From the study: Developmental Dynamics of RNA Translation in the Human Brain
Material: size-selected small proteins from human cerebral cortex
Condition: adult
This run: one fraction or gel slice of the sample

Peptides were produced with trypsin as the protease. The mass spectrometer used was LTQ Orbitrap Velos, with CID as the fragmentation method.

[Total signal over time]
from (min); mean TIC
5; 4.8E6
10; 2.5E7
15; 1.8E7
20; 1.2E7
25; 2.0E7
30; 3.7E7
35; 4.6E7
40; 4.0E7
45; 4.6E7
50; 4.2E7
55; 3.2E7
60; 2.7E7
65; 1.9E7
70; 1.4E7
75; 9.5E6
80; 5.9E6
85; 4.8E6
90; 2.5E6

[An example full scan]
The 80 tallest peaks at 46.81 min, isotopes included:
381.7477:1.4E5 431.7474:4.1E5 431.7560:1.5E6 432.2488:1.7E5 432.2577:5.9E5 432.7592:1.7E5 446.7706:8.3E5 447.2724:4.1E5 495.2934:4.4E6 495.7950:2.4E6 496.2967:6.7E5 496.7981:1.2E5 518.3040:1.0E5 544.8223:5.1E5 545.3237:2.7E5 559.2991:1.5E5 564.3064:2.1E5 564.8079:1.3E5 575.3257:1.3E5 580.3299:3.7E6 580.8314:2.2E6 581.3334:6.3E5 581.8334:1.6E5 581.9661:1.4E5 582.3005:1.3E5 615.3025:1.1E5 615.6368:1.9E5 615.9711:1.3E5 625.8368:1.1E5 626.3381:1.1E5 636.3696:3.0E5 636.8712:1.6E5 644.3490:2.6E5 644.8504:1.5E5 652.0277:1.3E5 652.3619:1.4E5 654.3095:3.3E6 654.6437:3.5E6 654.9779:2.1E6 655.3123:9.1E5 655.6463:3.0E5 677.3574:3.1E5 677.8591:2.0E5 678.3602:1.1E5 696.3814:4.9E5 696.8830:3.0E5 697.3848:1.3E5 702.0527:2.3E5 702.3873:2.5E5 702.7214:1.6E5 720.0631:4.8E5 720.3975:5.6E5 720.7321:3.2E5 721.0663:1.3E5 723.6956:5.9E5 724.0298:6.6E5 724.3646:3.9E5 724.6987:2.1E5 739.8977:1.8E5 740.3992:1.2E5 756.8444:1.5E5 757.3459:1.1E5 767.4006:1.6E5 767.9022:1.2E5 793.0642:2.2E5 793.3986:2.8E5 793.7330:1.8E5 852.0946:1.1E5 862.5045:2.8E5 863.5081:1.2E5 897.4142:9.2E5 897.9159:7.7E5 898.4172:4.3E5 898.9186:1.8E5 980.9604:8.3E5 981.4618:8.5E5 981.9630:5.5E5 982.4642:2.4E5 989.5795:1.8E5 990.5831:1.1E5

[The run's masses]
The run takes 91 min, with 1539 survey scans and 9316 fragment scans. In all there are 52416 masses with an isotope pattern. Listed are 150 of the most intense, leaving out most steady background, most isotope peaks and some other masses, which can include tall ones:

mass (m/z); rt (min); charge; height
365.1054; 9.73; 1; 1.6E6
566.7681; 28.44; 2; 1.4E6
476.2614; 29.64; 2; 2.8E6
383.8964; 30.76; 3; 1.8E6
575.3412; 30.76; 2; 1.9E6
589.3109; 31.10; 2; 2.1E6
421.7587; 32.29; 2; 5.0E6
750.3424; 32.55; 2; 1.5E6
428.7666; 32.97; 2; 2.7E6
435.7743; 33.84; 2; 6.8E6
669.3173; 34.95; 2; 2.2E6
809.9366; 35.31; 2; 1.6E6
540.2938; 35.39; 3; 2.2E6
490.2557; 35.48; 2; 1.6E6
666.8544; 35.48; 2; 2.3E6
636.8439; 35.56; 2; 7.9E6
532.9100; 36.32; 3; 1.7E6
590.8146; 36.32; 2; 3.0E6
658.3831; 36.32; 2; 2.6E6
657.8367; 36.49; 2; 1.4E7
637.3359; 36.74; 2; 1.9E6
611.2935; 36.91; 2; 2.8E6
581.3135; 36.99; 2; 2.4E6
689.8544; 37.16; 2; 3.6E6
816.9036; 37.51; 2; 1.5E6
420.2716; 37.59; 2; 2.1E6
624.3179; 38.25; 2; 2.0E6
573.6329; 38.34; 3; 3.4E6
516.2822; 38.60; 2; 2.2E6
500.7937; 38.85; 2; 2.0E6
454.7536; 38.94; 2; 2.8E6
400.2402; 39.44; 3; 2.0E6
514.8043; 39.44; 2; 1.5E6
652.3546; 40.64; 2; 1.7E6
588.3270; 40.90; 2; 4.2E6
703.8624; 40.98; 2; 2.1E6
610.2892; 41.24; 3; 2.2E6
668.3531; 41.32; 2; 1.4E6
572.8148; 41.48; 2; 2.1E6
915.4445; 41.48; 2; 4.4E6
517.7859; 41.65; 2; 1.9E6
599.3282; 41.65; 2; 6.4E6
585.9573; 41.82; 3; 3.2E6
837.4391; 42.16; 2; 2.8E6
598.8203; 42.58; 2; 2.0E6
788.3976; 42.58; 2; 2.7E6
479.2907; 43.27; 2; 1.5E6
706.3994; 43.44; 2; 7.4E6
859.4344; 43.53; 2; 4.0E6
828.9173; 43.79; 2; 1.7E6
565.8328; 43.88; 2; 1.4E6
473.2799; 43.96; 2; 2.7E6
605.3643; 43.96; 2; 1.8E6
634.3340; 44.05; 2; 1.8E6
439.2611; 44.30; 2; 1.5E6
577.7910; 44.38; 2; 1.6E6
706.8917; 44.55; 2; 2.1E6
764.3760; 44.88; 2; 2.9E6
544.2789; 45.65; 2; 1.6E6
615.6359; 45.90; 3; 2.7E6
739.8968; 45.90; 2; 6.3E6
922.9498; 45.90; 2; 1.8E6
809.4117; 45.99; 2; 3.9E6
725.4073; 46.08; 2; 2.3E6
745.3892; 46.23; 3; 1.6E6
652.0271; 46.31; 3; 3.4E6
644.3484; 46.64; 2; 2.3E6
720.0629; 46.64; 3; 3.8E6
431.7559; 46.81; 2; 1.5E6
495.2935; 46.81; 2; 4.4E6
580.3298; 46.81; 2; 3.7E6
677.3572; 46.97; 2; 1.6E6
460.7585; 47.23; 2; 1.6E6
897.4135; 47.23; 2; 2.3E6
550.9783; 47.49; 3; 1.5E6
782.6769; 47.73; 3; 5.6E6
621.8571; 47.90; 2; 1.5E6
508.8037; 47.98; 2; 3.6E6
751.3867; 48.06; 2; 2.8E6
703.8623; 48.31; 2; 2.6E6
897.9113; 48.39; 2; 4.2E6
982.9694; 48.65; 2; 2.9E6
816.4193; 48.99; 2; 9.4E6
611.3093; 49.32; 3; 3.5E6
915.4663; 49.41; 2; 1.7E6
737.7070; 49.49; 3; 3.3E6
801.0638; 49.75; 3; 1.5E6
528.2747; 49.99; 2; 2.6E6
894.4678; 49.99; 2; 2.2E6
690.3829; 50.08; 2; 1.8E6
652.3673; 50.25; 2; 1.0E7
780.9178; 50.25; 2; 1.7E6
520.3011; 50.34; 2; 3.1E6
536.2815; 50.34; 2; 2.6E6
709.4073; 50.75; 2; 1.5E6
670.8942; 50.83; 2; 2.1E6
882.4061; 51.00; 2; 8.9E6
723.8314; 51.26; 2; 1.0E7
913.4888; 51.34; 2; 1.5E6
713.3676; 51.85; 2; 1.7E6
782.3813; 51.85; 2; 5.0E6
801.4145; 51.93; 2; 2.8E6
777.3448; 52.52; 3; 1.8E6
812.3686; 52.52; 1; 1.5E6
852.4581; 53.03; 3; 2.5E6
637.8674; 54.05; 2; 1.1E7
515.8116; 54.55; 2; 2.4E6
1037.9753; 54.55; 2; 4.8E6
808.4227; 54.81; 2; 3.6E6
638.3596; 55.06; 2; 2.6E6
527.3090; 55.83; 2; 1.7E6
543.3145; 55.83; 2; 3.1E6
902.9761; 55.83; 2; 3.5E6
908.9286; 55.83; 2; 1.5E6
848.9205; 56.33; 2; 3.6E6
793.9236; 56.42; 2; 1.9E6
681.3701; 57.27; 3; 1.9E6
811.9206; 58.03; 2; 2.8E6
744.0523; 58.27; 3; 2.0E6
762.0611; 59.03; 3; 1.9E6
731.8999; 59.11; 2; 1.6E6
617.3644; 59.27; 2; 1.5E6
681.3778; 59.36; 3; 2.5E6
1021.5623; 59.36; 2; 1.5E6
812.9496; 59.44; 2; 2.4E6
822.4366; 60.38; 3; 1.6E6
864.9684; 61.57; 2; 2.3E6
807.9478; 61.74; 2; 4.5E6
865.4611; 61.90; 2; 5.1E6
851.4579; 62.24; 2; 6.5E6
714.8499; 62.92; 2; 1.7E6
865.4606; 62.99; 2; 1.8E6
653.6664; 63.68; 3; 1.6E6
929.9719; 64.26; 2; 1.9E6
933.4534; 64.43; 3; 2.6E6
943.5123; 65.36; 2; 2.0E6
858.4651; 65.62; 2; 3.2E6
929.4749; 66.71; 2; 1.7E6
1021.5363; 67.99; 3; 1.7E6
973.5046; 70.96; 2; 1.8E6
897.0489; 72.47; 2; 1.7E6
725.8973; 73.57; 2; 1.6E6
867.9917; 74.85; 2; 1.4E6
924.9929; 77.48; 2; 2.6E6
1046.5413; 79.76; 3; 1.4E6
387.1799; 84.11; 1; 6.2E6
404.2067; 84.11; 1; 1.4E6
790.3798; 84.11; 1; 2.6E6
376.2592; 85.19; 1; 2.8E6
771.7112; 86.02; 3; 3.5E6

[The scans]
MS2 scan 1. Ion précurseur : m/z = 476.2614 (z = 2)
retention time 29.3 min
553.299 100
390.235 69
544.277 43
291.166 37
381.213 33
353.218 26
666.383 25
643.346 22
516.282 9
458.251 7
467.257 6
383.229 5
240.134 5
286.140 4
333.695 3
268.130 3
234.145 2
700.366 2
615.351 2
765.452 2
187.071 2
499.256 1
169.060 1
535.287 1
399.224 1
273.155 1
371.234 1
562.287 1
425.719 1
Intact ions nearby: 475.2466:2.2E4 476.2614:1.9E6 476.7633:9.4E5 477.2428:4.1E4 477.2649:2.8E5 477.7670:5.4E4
Peak identities:
553.30  y5
390.24  y4
544.28  b5-H2O
291.17  y3
381.21  b4-H2O
666.38  y6
643.35  b6-H2O
467.26  precursor-H2O 2+
383.23  y7 2+
286.14  b3
333.70  y6 2+
268.13  b3-H2O
234.15  y2
700.37  b7-H2O
765.45  y7
187.07  b2
169.06  b2-H2O
535.29  y5-H2O
399.22  b4
273.16  y3-H2O
562.29  b5
Ranked matches: {"EGVLYVGSK": 0.99}

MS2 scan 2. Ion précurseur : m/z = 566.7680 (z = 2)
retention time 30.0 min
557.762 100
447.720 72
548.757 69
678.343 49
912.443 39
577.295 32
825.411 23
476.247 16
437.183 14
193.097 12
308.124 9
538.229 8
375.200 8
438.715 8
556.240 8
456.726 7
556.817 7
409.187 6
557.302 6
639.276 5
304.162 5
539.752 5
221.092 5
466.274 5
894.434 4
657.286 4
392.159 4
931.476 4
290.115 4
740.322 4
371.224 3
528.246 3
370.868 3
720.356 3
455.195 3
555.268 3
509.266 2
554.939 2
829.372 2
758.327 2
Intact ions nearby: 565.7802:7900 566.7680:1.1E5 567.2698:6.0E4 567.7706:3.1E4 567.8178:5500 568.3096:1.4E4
Peak identities:
557.76  precursor-H2O 2+
447.72  y8-H2O 2+
678.34  y6
912.44  y8
577.30  y5
825.41  y7
476.25  y4
437.18  b4-H2O
193.10  a2
308.12  b3
538.23  b5-H2O
375.20  y3
556.24  b5
456.73  y8 2+
639.28  b6-H2O
304.16  y2
221.09  b2
894.43  y8-H2O
657.29  b6
290.12  b3-H2O
740.32  b7-H2O
528.25  a5
455.20  b4
829.37  b8
Ranked matches: {"GYSFTTTAER": 0.99}

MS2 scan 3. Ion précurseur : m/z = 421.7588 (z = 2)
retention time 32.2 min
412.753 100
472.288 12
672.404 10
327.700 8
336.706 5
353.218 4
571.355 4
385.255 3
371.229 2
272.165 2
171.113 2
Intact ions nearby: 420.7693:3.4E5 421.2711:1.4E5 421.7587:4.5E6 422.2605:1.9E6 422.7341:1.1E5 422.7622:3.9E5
Peak identities:
412.75  precursor-H2O 2+
472.29  y4
672.40  y6
327.70  y6-H2O 2+
336.71  y6 2+
353.22  b4-H2O
385.26  y3
371.23  b4
171.11  b2
Ranked matches: {"VATVSLPR": 0.99}

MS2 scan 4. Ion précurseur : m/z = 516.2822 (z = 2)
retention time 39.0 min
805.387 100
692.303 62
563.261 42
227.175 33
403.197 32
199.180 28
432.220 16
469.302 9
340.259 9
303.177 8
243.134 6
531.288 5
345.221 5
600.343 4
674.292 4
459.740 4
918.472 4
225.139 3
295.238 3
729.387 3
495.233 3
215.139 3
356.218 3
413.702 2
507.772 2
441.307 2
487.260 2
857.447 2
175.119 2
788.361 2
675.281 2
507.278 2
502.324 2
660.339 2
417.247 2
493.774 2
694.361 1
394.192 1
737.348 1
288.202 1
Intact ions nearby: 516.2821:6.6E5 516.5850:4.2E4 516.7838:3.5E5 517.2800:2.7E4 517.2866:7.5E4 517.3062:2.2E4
Peak identities:
805.39  y6
692.30  y5
563.26  y4
227.18  b2
403.20  y6 2+
199.18  a2
432.22  y3
469.30  b4
340.26  b3
303.18  y2
243.13  internal IE
600.34  b5
674.29  y5-H2O
459.74  y7 2+
918.47  y7
729.39  b6
215.14  internal IE-CO
356.22  internal LIE
507.77  precursor-NH3 2+
441.31  a4
487.26  internal LIEM
857.45  b7
175.12  y1
788.36  y6-NH3
675.28  y5-NH3
507.28  precursor-H2O 2+
394.19  y6-H2O 2+
Ranked matches: {"LLIEMEQR": 0.99}

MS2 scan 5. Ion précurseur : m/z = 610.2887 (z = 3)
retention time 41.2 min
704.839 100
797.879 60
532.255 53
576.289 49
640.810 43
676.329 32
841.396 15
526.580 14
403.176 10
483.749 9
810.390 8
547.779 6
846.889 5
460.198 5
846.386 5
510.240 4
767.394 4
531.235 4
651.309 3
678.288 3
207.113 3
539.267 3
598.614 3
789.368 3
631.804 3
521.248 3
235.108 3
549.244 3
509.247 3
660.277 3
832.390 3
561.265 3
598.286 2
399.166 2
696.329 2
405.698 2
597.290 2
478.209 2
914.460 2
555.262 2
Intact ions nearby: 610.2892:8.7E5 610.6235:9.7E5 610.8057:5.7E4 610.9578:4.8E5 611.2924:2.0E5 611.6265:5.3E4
Peak identities:
704.84  y14 2+
797.88  y15 2+
532.26  y15 3+
576.29  y11 2+
640.81  y12 2+
676.33  y13 2+
841.40  y16 2+
403.18  b3-H2O
483.75  y9 2+
810.39  y8
547.78  y10 2+
460.20  b4-H2O
510.24  b9 2+
531.24  b5-H2O
678.29  b6
207.11  a2
539.27  y10-NH3 2+
789.37  y15-NH3 2+
631.80  y12-H2O 2+
521.25  a5
235.11  b2
549.24  b5
509.25  y5
660.28  b6-H2O
832.39  y16-H2O 2+
561.27  y16 3+
696.33  y14-NH3 2+
405.70  y8 2+
478.21  b4
Ranked matches: {"FSWGAEGQRPGFGYGGR": 0.99}

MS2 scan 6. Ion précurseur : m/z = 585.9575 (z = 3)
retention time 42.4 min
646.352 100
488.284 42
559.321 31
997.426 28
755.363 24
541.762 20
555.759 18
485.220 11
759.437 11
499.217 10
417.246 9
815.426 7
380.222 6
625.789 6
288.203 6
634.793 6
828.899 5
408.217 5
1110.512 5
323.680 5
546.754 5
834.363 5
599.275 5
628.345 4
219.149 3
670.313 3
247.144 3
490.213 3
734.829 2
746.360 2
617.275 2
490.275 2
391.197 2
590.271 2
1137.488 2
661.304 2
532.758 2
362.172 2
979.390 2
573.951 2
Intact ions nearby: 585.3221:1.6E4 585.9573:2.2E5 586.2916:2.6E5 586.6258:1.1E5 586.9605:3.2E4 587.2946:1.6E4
Peak identities:
646.35  y6
488.28  y4
559.32  y5
997.43  b9
755.36  y14 2+
555.76  b10 2+
759.44  y7
499.22  b9 2+
417.25  y3
380.22  y7 2+
625.79  b12-H2O 2+
288.20  y2
634.79  b12 2+
828.90  y15 2+
1110.51  b10
323.68  y6 2+
546.75  b10-H2O 2+
834.36  b8
599.28  b11 2+
628.35  y6-H2O
219.15  a2
670.31  b13 2+
247.14  b2
490.21  b9-H2O 2+
734.83  b14 2+
746.36  y14-H2O 2+
391.20  internal FDK
590.27  b11-H2O 2+
661.30  b13-H2O 2+
362.17  b3
Ranked matches: {"VFDKDGN(+0.98)GYISAAELR": 0.95}

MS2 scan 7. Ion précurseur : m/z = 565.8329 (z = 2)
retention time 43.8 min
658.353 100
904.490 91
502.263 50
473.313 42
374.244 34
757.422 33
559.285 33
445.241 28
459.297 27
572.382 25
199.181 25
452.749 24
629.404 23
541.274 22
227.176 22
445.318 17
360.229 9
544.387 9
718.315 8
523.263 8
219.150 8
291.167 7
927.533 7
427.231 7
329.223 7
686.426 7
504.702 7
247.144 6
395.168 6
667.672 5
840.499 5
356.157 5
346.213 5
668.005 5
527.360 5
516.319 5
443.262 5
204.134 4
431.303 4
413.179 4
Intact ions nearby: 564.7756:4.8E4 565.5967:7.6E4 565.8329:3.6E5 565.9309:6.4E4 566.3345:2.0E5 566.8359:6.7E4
Peak identities:
658.35  y8
904.49  y10
502.26  y6
473.31  b4
374.24  b3
757.42  y9
559.29  y7
445.24  y5
459.30  internal IFVV
572.38  b5
199.18  a2
452.75  y10 2+
629.40  b6
541.27  y7-H2O
227.18  b2
445.32  a4
360.23  internal IFV
544.39  a5
219.15  internal FV-CO
291.17  y3
927.53  b10
427.23  y5-H2O
686.43  b7
247.14  internal FV
840.50  b9
346.21  internal FVV
204.13  y2
Ranked matches: {"IIFVVGGPGSGK": 0.99}

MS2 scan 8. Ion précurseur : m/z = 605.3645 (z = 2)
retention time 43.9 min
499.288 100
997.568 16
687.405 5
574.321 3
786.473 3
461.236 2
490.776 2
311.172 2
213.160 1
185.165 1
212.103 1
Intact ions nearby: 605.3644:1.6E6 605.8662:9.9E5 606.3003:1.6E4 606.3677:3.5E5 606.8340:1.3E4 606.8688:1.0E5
Peak identities:
499.29  y9 2+
997.57  y9
687.41  y6
574.32  y5
786.47  y7
461.24  y4
490.78  y9-NH3 2+
311.17  internal VPN
213.16  b2
185.17  a2
212.10  internal PN
Ranked matches: {"IVPNVLLEQGK": 0.99}

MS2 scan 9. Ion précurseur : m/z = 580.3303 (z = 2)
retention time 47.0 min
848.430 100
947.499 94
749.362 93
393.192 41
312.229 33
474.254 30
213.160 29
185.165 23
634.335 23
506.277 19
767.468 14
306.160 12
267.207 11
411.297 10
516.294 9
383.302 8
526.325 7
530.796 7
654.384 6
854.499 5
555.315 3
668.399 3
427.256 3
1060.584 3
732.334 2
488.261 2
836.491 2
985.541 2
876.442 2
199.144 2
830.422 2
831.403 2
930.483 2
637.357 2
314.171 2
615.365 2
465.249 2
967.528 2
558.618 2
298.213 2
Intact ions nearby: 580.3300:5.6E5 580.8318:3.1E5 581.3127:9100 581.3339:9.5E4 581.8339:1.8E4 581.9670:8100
Peak identities:
848.43  y7
947.50  y8
749.36  y6
393.19  y3
312.23  b3
474.25  y8 2+
213.16  b2
185.17  a2
634.34  y5
506.28  y4
767.47  b7
306.16  y2
411.30  b4
383.30  a4
526.33  b5
530.80  y9 2+
654.38  b6
854.50  b8
427.26  internal LVVD
1060.58  y9
732.33  y6-NH3
488.26  y4-H2O
836.49  b8-H2O
985.54  b9
199.14  internal VV
830.42  y7-H2O
831.40  y7-NH3
637.36  b6-NH3
314.17  internal VVD
465.25  y8-H2O 2+
967.53  b9-H2O
Ranked matches: {"VLVVDQLSMR": 0.99}

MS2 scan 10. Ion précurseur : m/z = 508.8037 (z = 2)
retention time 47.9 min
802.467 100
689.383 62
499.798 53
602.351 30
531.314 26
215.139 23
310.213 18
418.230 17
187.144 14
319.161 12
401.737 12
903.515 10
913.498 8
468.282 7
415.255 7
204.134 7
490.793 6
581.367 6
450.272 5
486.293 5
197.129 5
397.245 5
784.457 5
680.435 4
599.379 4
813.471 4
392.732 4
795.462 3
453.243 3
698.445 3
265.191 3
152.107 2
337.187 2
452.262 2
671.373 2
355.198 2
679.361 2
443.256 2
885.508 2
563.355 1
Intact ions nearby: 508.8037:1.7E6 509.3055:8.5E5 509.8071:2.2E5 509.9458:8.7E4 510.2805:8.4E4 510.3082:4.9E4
Peak identities:
802.47  y8
689.38  y7
499.80  precursor-H2O 2+
602.35  y6
531.31  y5
215.14  b2
310.21  b3-H2O
418.23  y4
187.14  a2
319.16  y3
401.74  y8 2+
903.52  y9
468.28  b5-H2O
415.26  b4
204.13  y2
581.37  b6-H2O
486.29  b5
197.13  b2-H2O
397.25  b4-H2O
784.46  y8-H2O
680.44  b7-H2O
599.38  b6
813.47  b8
392.73  y8-H2O 2+
795.46  b8-H2O
698.45  b7
452.26  y9 2+
671.37  y7-H2O
443.26  y9-H2O 2+
885.51  y9-H2O
Ranked matches: {"LTLSALVDGK": 0.99}

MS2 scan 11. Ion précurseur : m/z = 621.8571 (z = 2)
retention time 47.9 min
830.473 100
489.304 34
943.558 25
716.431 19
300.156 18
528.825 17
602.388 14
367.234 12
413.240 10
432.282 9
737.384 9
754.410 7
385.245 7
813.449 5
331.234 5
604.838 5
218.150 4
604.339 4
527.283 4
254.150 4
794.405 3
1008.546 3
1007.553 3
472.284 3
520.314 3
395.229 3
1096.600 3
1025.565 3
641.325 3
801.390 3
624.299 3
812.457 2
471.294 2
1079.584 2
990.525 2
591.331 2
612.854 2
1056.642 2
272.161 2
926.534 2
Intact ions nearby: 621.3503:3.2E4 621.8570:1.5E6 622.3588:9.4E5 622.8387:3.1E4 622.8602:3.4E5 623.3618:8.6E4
Peak identities:
830.47  y8
489.30  y5
943.56  y9
716.43  y7
300.16  b3
528.83  y10 2+
602.39  y6
413.24  b4
432.28  y4
737.38  b7-NH3
754.41  b7
385.25  a4
813.45  y8-NH3
331.23  y3
218.15  y2
527.28  b5
794.41  b8-NH3
1008.55  b10-NH3
1007.55  b10-H2O
472.28  y9 2+
520.31  y10-NH3 2+
395.23  b4-H2O
1096.60  b11
1025.57  b10
641.33  b6
624.30  b6-NH3
812.46  y8-H2O
471.29  y5-H2O
1079.58  b11-NH3
612.85  precursor-H2O 2+
1056.64  y10
272.16  a3
926.53  y9-NH3
Ranked matches: {"ADLINNLGTIAK": 0.99}

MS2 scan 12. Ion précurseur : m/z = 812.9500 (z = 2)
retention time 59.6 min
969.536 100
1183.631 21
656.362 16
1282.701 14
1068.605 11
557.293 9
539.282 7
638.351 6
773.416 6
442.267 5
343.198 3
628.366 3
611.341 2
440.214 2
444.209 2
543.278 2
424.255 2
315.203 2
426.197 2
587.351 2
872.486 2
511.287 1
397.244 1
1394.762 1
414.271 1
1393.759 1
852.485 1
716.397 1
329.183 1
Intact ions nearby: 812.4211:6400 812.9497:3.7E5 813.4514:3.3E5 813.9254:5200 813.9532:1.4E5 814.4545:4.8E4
Peak identities:
969.54  y9
1183.63  y11
656.36  b7
1282.70  y12
1068.61  y10
557.29  b6
539.28  b6-H2O
638.35  b7-H2O
773.42  y7
442.27  b5
343.20  b4
628.37  a7
424.26  b5-H2O
315.20  a4
587.35  y5
872.49  y8
1394.76  b14 isotope
414.27  a5
1393.76  b14
852.49  b9
716.40  y6
Ranked matches: {"TGAIVDVPVGEELLGR": 0.99}

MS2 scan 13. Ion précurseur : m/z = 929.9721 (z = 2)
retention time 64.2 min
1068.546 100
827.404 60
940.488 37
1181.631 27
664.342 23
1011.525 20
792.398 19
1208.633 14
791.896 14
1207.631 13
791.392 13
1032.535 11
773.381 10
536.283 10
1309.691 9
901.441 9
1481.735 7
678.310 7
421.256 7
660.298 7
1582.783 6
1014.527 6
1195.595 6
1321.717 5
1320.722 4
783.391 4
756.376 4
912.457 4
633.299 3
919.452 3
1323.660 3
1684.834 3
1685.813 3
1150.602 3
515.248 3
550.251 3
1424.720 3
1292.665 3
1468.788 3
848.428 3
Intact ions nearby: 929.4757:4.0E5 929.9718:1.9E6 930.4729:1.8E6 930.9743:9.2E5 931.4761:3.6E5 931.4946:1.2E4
Peak identities:
1068.55  y9
827.40  y6
940.49  y7
1181.63  y10
664.34  y5
1011.53  y8
792.40  y14 2+ isotope
791.90  y14 2+
791.39  b7
1032.54  b10
773.38  b7-H2O
536.28  y4
1309.69  y11
901.44  b9-H2O
1481.74  y13
678.31  b6
421.26  y3
660.30  b6-H2O
1582.78  y14
1014.53  b10-H2O
1195.60  b11
783.39  y14-NH3 2+
919.45  b9
1323.66  b12
1684.83  b15
550.25  b5
1424.72  y12
1292.67  y11-NH3
Ranked matches: {"YITGDQLGALYQDFVR": 0.99}

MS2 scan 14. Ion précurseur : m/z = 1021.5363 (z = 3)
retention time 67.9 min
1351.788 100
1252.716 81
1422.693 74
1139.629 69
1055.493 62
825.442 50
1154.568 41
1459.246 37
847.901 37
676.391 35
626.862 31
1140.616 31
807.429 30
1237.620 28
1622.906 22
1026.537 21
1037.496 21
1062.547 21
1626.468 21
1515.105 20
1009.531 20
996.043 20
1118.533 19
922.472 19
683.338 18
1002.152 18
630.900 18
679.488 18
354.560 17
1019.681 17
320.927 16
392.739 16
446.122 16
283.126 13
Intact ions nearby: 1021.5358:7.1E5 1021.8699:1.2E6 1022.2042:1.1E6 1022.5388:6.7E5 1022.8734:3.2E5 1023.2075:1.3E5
Peak identities:
1351.79  b12
1252.72  b11
1422.69  y13-H2O
1139.63  b10
1055.49  y9
825.44  y7
1154.57  y10
847.90  y16-NH3 2+
676.39  b12 2+
626.86  b11 2+
807.43  y7-H2O
1237.62  y11-H2O
1622.91  b15
1026.54  b9
1037.50  y9-H2O
1009.53  b9-NH3
996.04  b19-NH3 2+
922.47  y8-H2O
683.34  y12-H2O 2+
Ranked matches: {"NIILEEGKEILVGDVGQTVDDPYATFVK": 0.90}

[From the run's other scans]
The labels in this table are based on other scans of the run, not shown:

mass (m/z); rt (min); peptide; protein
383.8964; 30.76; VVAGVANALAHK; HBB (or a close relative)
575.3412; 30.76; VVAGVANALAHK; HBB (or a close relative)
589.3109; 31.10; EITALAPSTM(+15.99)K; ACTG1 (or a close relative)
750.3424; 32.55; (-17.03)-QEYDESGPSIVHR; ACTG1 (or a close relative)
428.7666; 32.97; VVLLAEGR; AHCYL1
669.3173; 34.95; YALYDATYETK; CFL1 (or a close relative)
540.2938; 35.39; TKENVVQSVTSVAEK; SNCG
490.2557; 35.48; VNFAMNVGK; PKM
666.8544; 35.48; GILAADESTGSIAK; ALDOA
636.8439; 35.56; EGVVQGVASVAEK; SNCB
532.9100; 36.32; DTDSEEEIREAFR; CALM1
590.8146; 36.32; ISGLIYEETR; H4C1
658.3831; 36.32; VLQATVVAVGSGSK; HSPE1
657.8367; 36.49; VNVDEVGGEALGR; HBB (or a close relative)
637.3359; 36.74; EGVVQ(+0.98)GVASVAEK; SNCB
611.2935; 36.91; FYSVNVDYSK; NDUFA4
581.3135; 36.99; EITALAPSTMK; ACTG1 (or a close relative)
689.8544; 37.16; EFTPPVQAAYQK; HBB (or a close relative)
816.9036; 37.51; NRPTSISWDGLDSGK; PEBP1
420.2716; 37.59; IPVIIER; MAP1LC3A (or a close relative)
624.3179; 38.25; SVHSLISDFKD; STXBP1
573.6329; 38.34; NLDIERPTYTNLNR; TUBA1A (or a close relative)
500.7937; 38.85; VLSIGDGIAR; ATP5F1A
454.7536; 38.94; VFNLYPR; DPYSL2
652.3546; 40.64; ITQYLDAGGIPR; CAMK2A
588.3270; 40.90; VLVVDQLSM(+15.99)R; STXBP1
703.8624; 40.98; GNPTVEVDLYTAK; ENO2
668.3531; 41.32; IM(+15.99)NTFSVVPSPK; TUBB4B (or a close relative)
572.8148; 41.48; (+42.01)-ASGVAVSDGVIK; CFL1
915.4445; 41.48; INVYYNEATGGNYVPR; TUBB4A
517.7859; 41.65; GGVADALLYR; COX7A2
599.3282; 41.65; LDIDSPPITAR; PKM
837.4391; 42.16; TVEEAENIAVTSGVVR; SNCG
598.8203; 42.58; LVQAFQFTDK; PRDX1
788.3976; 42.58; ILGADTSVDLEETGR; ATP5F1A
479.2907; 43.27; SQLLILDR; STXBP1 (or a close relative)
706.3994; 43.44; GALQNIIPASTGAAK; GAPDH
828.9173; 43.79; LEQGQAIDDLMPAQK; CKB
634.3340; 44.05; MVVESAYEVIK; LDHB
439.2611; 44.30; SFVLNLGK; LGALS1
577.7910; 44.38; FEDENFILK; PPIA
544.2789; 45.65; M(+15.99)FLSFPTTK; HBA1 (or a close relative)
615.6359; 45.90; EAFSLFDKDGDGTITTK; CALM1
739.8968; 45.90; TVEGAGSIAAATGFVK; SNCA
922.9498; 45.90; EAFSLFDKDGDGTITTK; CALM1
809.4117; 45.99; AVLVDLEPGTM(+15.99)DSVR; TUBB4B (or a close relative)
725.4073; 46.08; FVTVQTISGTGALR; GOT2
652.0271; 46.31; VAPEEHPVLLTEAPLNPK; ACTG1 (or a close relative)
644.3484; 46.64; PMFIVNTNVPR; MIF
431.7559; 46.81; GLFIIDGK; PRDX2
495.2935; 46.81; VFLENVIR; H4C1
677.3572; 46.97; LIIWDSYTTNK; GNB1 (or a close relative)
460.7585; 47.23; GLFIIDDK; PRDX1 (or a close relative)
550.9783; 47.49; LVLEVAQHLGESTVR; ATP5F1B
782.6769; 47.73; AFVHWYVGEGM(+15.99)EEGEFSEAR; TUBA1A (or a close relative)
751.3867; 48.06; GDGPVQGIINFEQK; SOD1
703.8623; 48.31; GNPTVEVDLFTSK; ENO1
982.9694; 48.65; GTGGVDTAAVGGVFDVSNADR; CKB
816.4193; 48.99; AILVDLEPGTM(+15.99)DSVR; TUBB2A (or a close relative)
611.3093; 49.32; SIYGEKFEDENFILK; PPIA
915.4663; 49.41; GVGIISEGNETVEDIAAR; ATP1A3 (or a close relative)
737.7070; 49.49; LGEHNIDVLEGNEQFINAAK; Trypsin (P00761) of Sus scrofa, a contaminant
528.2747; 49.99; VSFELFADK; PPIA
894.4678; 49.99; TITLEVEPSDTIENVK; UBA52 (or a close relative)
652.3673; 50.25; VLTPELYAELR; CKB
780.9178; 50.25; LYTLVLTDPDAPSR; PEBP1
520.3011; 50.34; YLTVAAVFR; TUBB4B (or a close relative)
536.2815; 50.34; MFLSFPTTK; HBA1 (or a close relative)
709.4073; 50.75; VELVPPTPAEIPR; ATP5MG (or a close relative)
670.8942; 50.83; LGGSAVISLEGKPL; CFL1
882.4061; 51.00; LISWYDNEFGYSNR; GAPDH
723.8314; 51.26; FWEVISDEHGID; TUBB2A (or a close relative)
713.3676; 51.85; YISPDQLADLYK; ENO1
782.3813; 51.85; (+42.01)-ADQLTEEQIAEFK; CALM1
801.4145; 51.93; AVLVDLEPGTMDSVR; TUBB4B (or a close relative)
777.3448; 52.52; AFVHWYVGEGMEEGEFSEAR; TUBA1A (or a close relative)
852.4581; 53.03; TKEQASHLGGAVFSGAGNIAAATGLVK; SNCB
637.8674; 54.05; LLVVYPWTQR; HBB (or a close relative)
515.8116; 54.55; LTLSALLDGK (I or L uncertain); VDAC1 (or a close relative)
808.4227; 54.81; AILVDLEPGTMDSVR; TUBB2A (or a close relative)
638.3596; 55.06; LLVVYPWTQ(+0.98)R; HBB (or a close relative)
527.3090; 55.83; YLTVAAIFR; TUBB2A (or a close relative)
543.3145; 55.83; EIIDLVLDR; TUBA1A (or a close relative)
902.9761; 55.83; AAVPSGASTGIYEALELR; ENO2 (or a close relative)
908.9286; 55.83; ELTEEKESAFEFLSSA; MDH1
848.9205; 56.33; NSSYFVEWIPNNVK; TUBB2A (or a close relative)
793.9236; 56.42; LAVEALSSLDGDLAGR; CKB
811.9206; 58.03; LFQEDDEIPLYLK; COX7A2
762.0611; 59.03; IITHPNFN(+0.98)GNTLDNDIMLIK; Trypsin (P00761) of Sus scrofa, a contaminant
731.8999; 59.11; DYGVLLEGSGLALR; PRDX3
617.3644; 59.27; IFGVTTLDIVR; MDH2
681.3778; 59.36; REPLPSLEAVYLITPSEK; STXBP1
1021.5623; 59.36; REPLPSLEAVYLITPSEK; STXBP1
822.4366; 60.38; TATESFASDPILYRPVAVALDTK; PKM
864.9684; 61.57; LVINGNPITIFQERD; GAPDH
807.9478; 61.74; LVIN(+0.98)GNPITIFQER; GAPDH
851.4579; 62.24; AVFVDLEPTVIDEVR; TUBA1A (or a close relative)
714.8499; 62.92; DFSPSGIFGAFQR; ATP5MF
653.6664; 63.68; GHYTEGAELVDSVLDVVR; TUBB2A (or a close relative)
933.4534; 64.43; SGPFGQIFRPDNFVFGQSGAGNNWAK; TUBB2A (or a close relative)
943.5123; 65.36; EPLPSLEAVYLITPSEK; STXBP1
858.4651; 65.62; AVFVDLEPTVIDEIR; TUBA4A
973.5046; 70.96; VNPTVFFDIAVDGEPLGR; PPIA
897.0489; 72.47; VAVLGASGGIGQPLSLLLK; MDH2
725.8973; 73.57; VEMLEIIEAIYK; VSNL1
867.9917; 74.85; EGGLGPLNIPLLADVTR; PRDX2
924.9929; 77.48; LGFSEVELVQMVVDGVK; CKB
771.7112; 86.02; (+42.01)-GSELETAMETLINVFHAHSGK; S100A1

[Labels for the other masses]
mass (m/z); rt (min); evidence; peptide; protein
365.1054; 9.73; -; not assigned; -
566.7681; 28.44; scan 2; GYSFTTTAER; ACTG1 (or a close relative)
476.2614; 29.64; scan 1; EGVLYVGSK; SNCB (or a close relative)
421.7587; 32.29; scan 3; VATVSLPR; Trypsin (P00761) of Sus scrofa, a contaminant
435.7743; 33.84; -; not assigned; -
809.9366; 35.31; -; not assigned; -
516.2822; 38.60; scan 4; LLIEMEQR; CKB
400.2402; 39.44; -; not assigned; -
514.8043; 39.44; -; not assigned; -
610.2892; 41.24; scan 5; FSWGAEGQRPGFGYGGR; MBP
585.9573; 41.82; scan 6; VFDKDGN(+0.98)GYISAAELR; CALM1
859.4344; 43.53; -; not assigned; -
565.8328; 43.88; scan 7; IIFVVGGPGSGK; AK1
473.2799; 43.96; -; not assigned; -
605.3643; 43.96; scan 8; IVPNVLLEQGK; CS
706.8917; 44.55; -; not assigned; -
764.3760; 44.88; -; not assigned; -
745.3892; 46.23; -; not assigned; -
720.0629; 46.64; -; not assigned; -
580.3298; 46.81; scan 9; VLVVDQLSMR; STXBP1
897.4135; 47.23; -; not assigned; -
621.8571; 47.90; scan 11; ADLINNLGTIAK; HSP90AA1 (or a close relative)
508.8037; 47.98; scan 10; LTLSALVDGK; VDAC2
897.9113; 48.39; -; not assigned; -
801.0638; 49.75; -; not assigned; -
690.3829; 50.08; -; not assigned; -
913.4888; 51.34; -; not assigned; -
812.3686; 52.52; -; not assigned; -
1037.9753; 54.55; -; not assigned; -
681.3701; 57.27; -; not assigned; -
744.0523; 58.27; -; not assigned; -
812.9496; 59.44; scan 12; TGAIVDVPVGEELLGR; ATP5F1A
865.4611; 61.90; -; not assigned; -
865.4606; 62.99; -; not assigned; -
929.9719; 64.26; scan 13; YITGDQLGALYQDFVR; ENO2
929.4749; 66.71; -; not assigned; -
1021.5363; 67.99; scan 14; NIILEEGKEILVGDVGQTVDDPYATFVK; CFL1
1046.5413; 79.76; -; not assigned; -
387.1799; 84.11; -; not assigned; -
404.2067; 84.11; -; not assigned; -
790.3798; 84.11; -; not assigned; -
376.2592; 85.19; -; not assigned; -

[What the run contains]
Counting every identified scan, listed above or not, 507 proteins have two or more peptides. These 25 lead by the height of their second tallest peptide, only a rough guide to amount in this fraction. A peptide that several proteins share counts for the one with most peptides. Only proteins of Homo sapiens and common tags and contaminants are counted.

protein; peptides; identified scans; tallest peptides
Hemoglobin subunit beta (HBB, P68871); 16; 118; 1.4E7 1.1E7 9.3E6
Tubulin beta-2A chain (TUBB2A, Q13885); 48; 173; 1.0E7 9.4E6 5.0E6
Glyceraldehyde-3-phosphate dehydrogenase (GAPDH, P04406); 52; 247; 8.9E6 7.4E6 4.5E6
Tubulin alpha-1A chain (TUBA1A, Q71U36) (or a close relative); 31; 94; 6.5E6 6.5E6 5.6E6
Alpha-synuclein (SNCA, P37840); 8; 94; 6.3E6 4.5E6 1.3E6
Actin, cytoplasmic 2 (ACTG1, P63261) (or a close relative); 25; 227; 4.2E6 3.4E6 2.4E6
Trypsin (P00761, Sus scrofa), a common contaminant; 7; 65; 5.0E6 3.3E6 1.9E6
Calmodulin-1 (CALM1, P0DP23); 17; 48; 5.0E6 3.2E6 2.7E6
Tubulin beta-4B chain (TUBB4B, P68371); 9; 26; 3.9E6 3.1E6 1.4E6
Histone H4 (H4C1, P62805); 9; 41; 4.4E6 3.0E6 8.4E5
Creatine kinase B-type (CKB, P12277); 25; 82; 1.0E7 2.9E6 2.6E6
Beta-synuclein (SNCB, Q16143); 13; 155; 7.9E6 2.8E6 2.5E6
Dihydropyrimidinase-related protein 2 (DPYSL2, Q16555); 26; 98; 4.8E6 2.8E6 2.4E6
Peptidyl-prolyl cis-trans isomerase A (PPIA, P62937); 8; 75; 3.5E6 2.6E6 1.9E6
10 kDa heat shock protein, mitochondrial (HSPE1, P61604); 8; 18; 2.6E6 2.6E6 2.0E6
Syntaxin-binding protein 1 (STXBP1, P61764); 28; 70; 4.2E6 2.5E6 2.0E6
ATP synthase F(1) complex subunit alpha, mitochondrial (ATP5F1A, P25705); 21; 40; 2.7E6 2.4E6 2.0E6
Gamma-synuclein (SNCG, O76070); 11; 60; 2.8E6 2.2E6 1.6E6
Gamma-enolase (ENO2, P09104); 29; 96; 3.5E6 2.1E6 1.9E6
Cofilin-1 (CFL1, P23528); 8; 14; 2.2E6 2.1E6 2.1E6
Cytochrome c oxidase subunit 7A2, mitochondrial (COX7A2, P14406); 4; 8; 2.8E6 1.9E6 6.6E4
14-3-3 protein zeta/delta (YWHAZ, P63104); 13; 39; 2.3E6 1.8E6 1.1E6
Alpha-enolase (ENO1, P06733); 23; 54; 2.6E6 1.7E6 9.1E5
Phosphatidylethanolamine-binding protein 1 (PEBP1, P30086); 12; 51; 4.5E6 1.7E6 1.5E6
L-lactate dehydrogenase B chain (LDHB, P07195); 15; 31; 1.8E6 1.7E6 1.2E6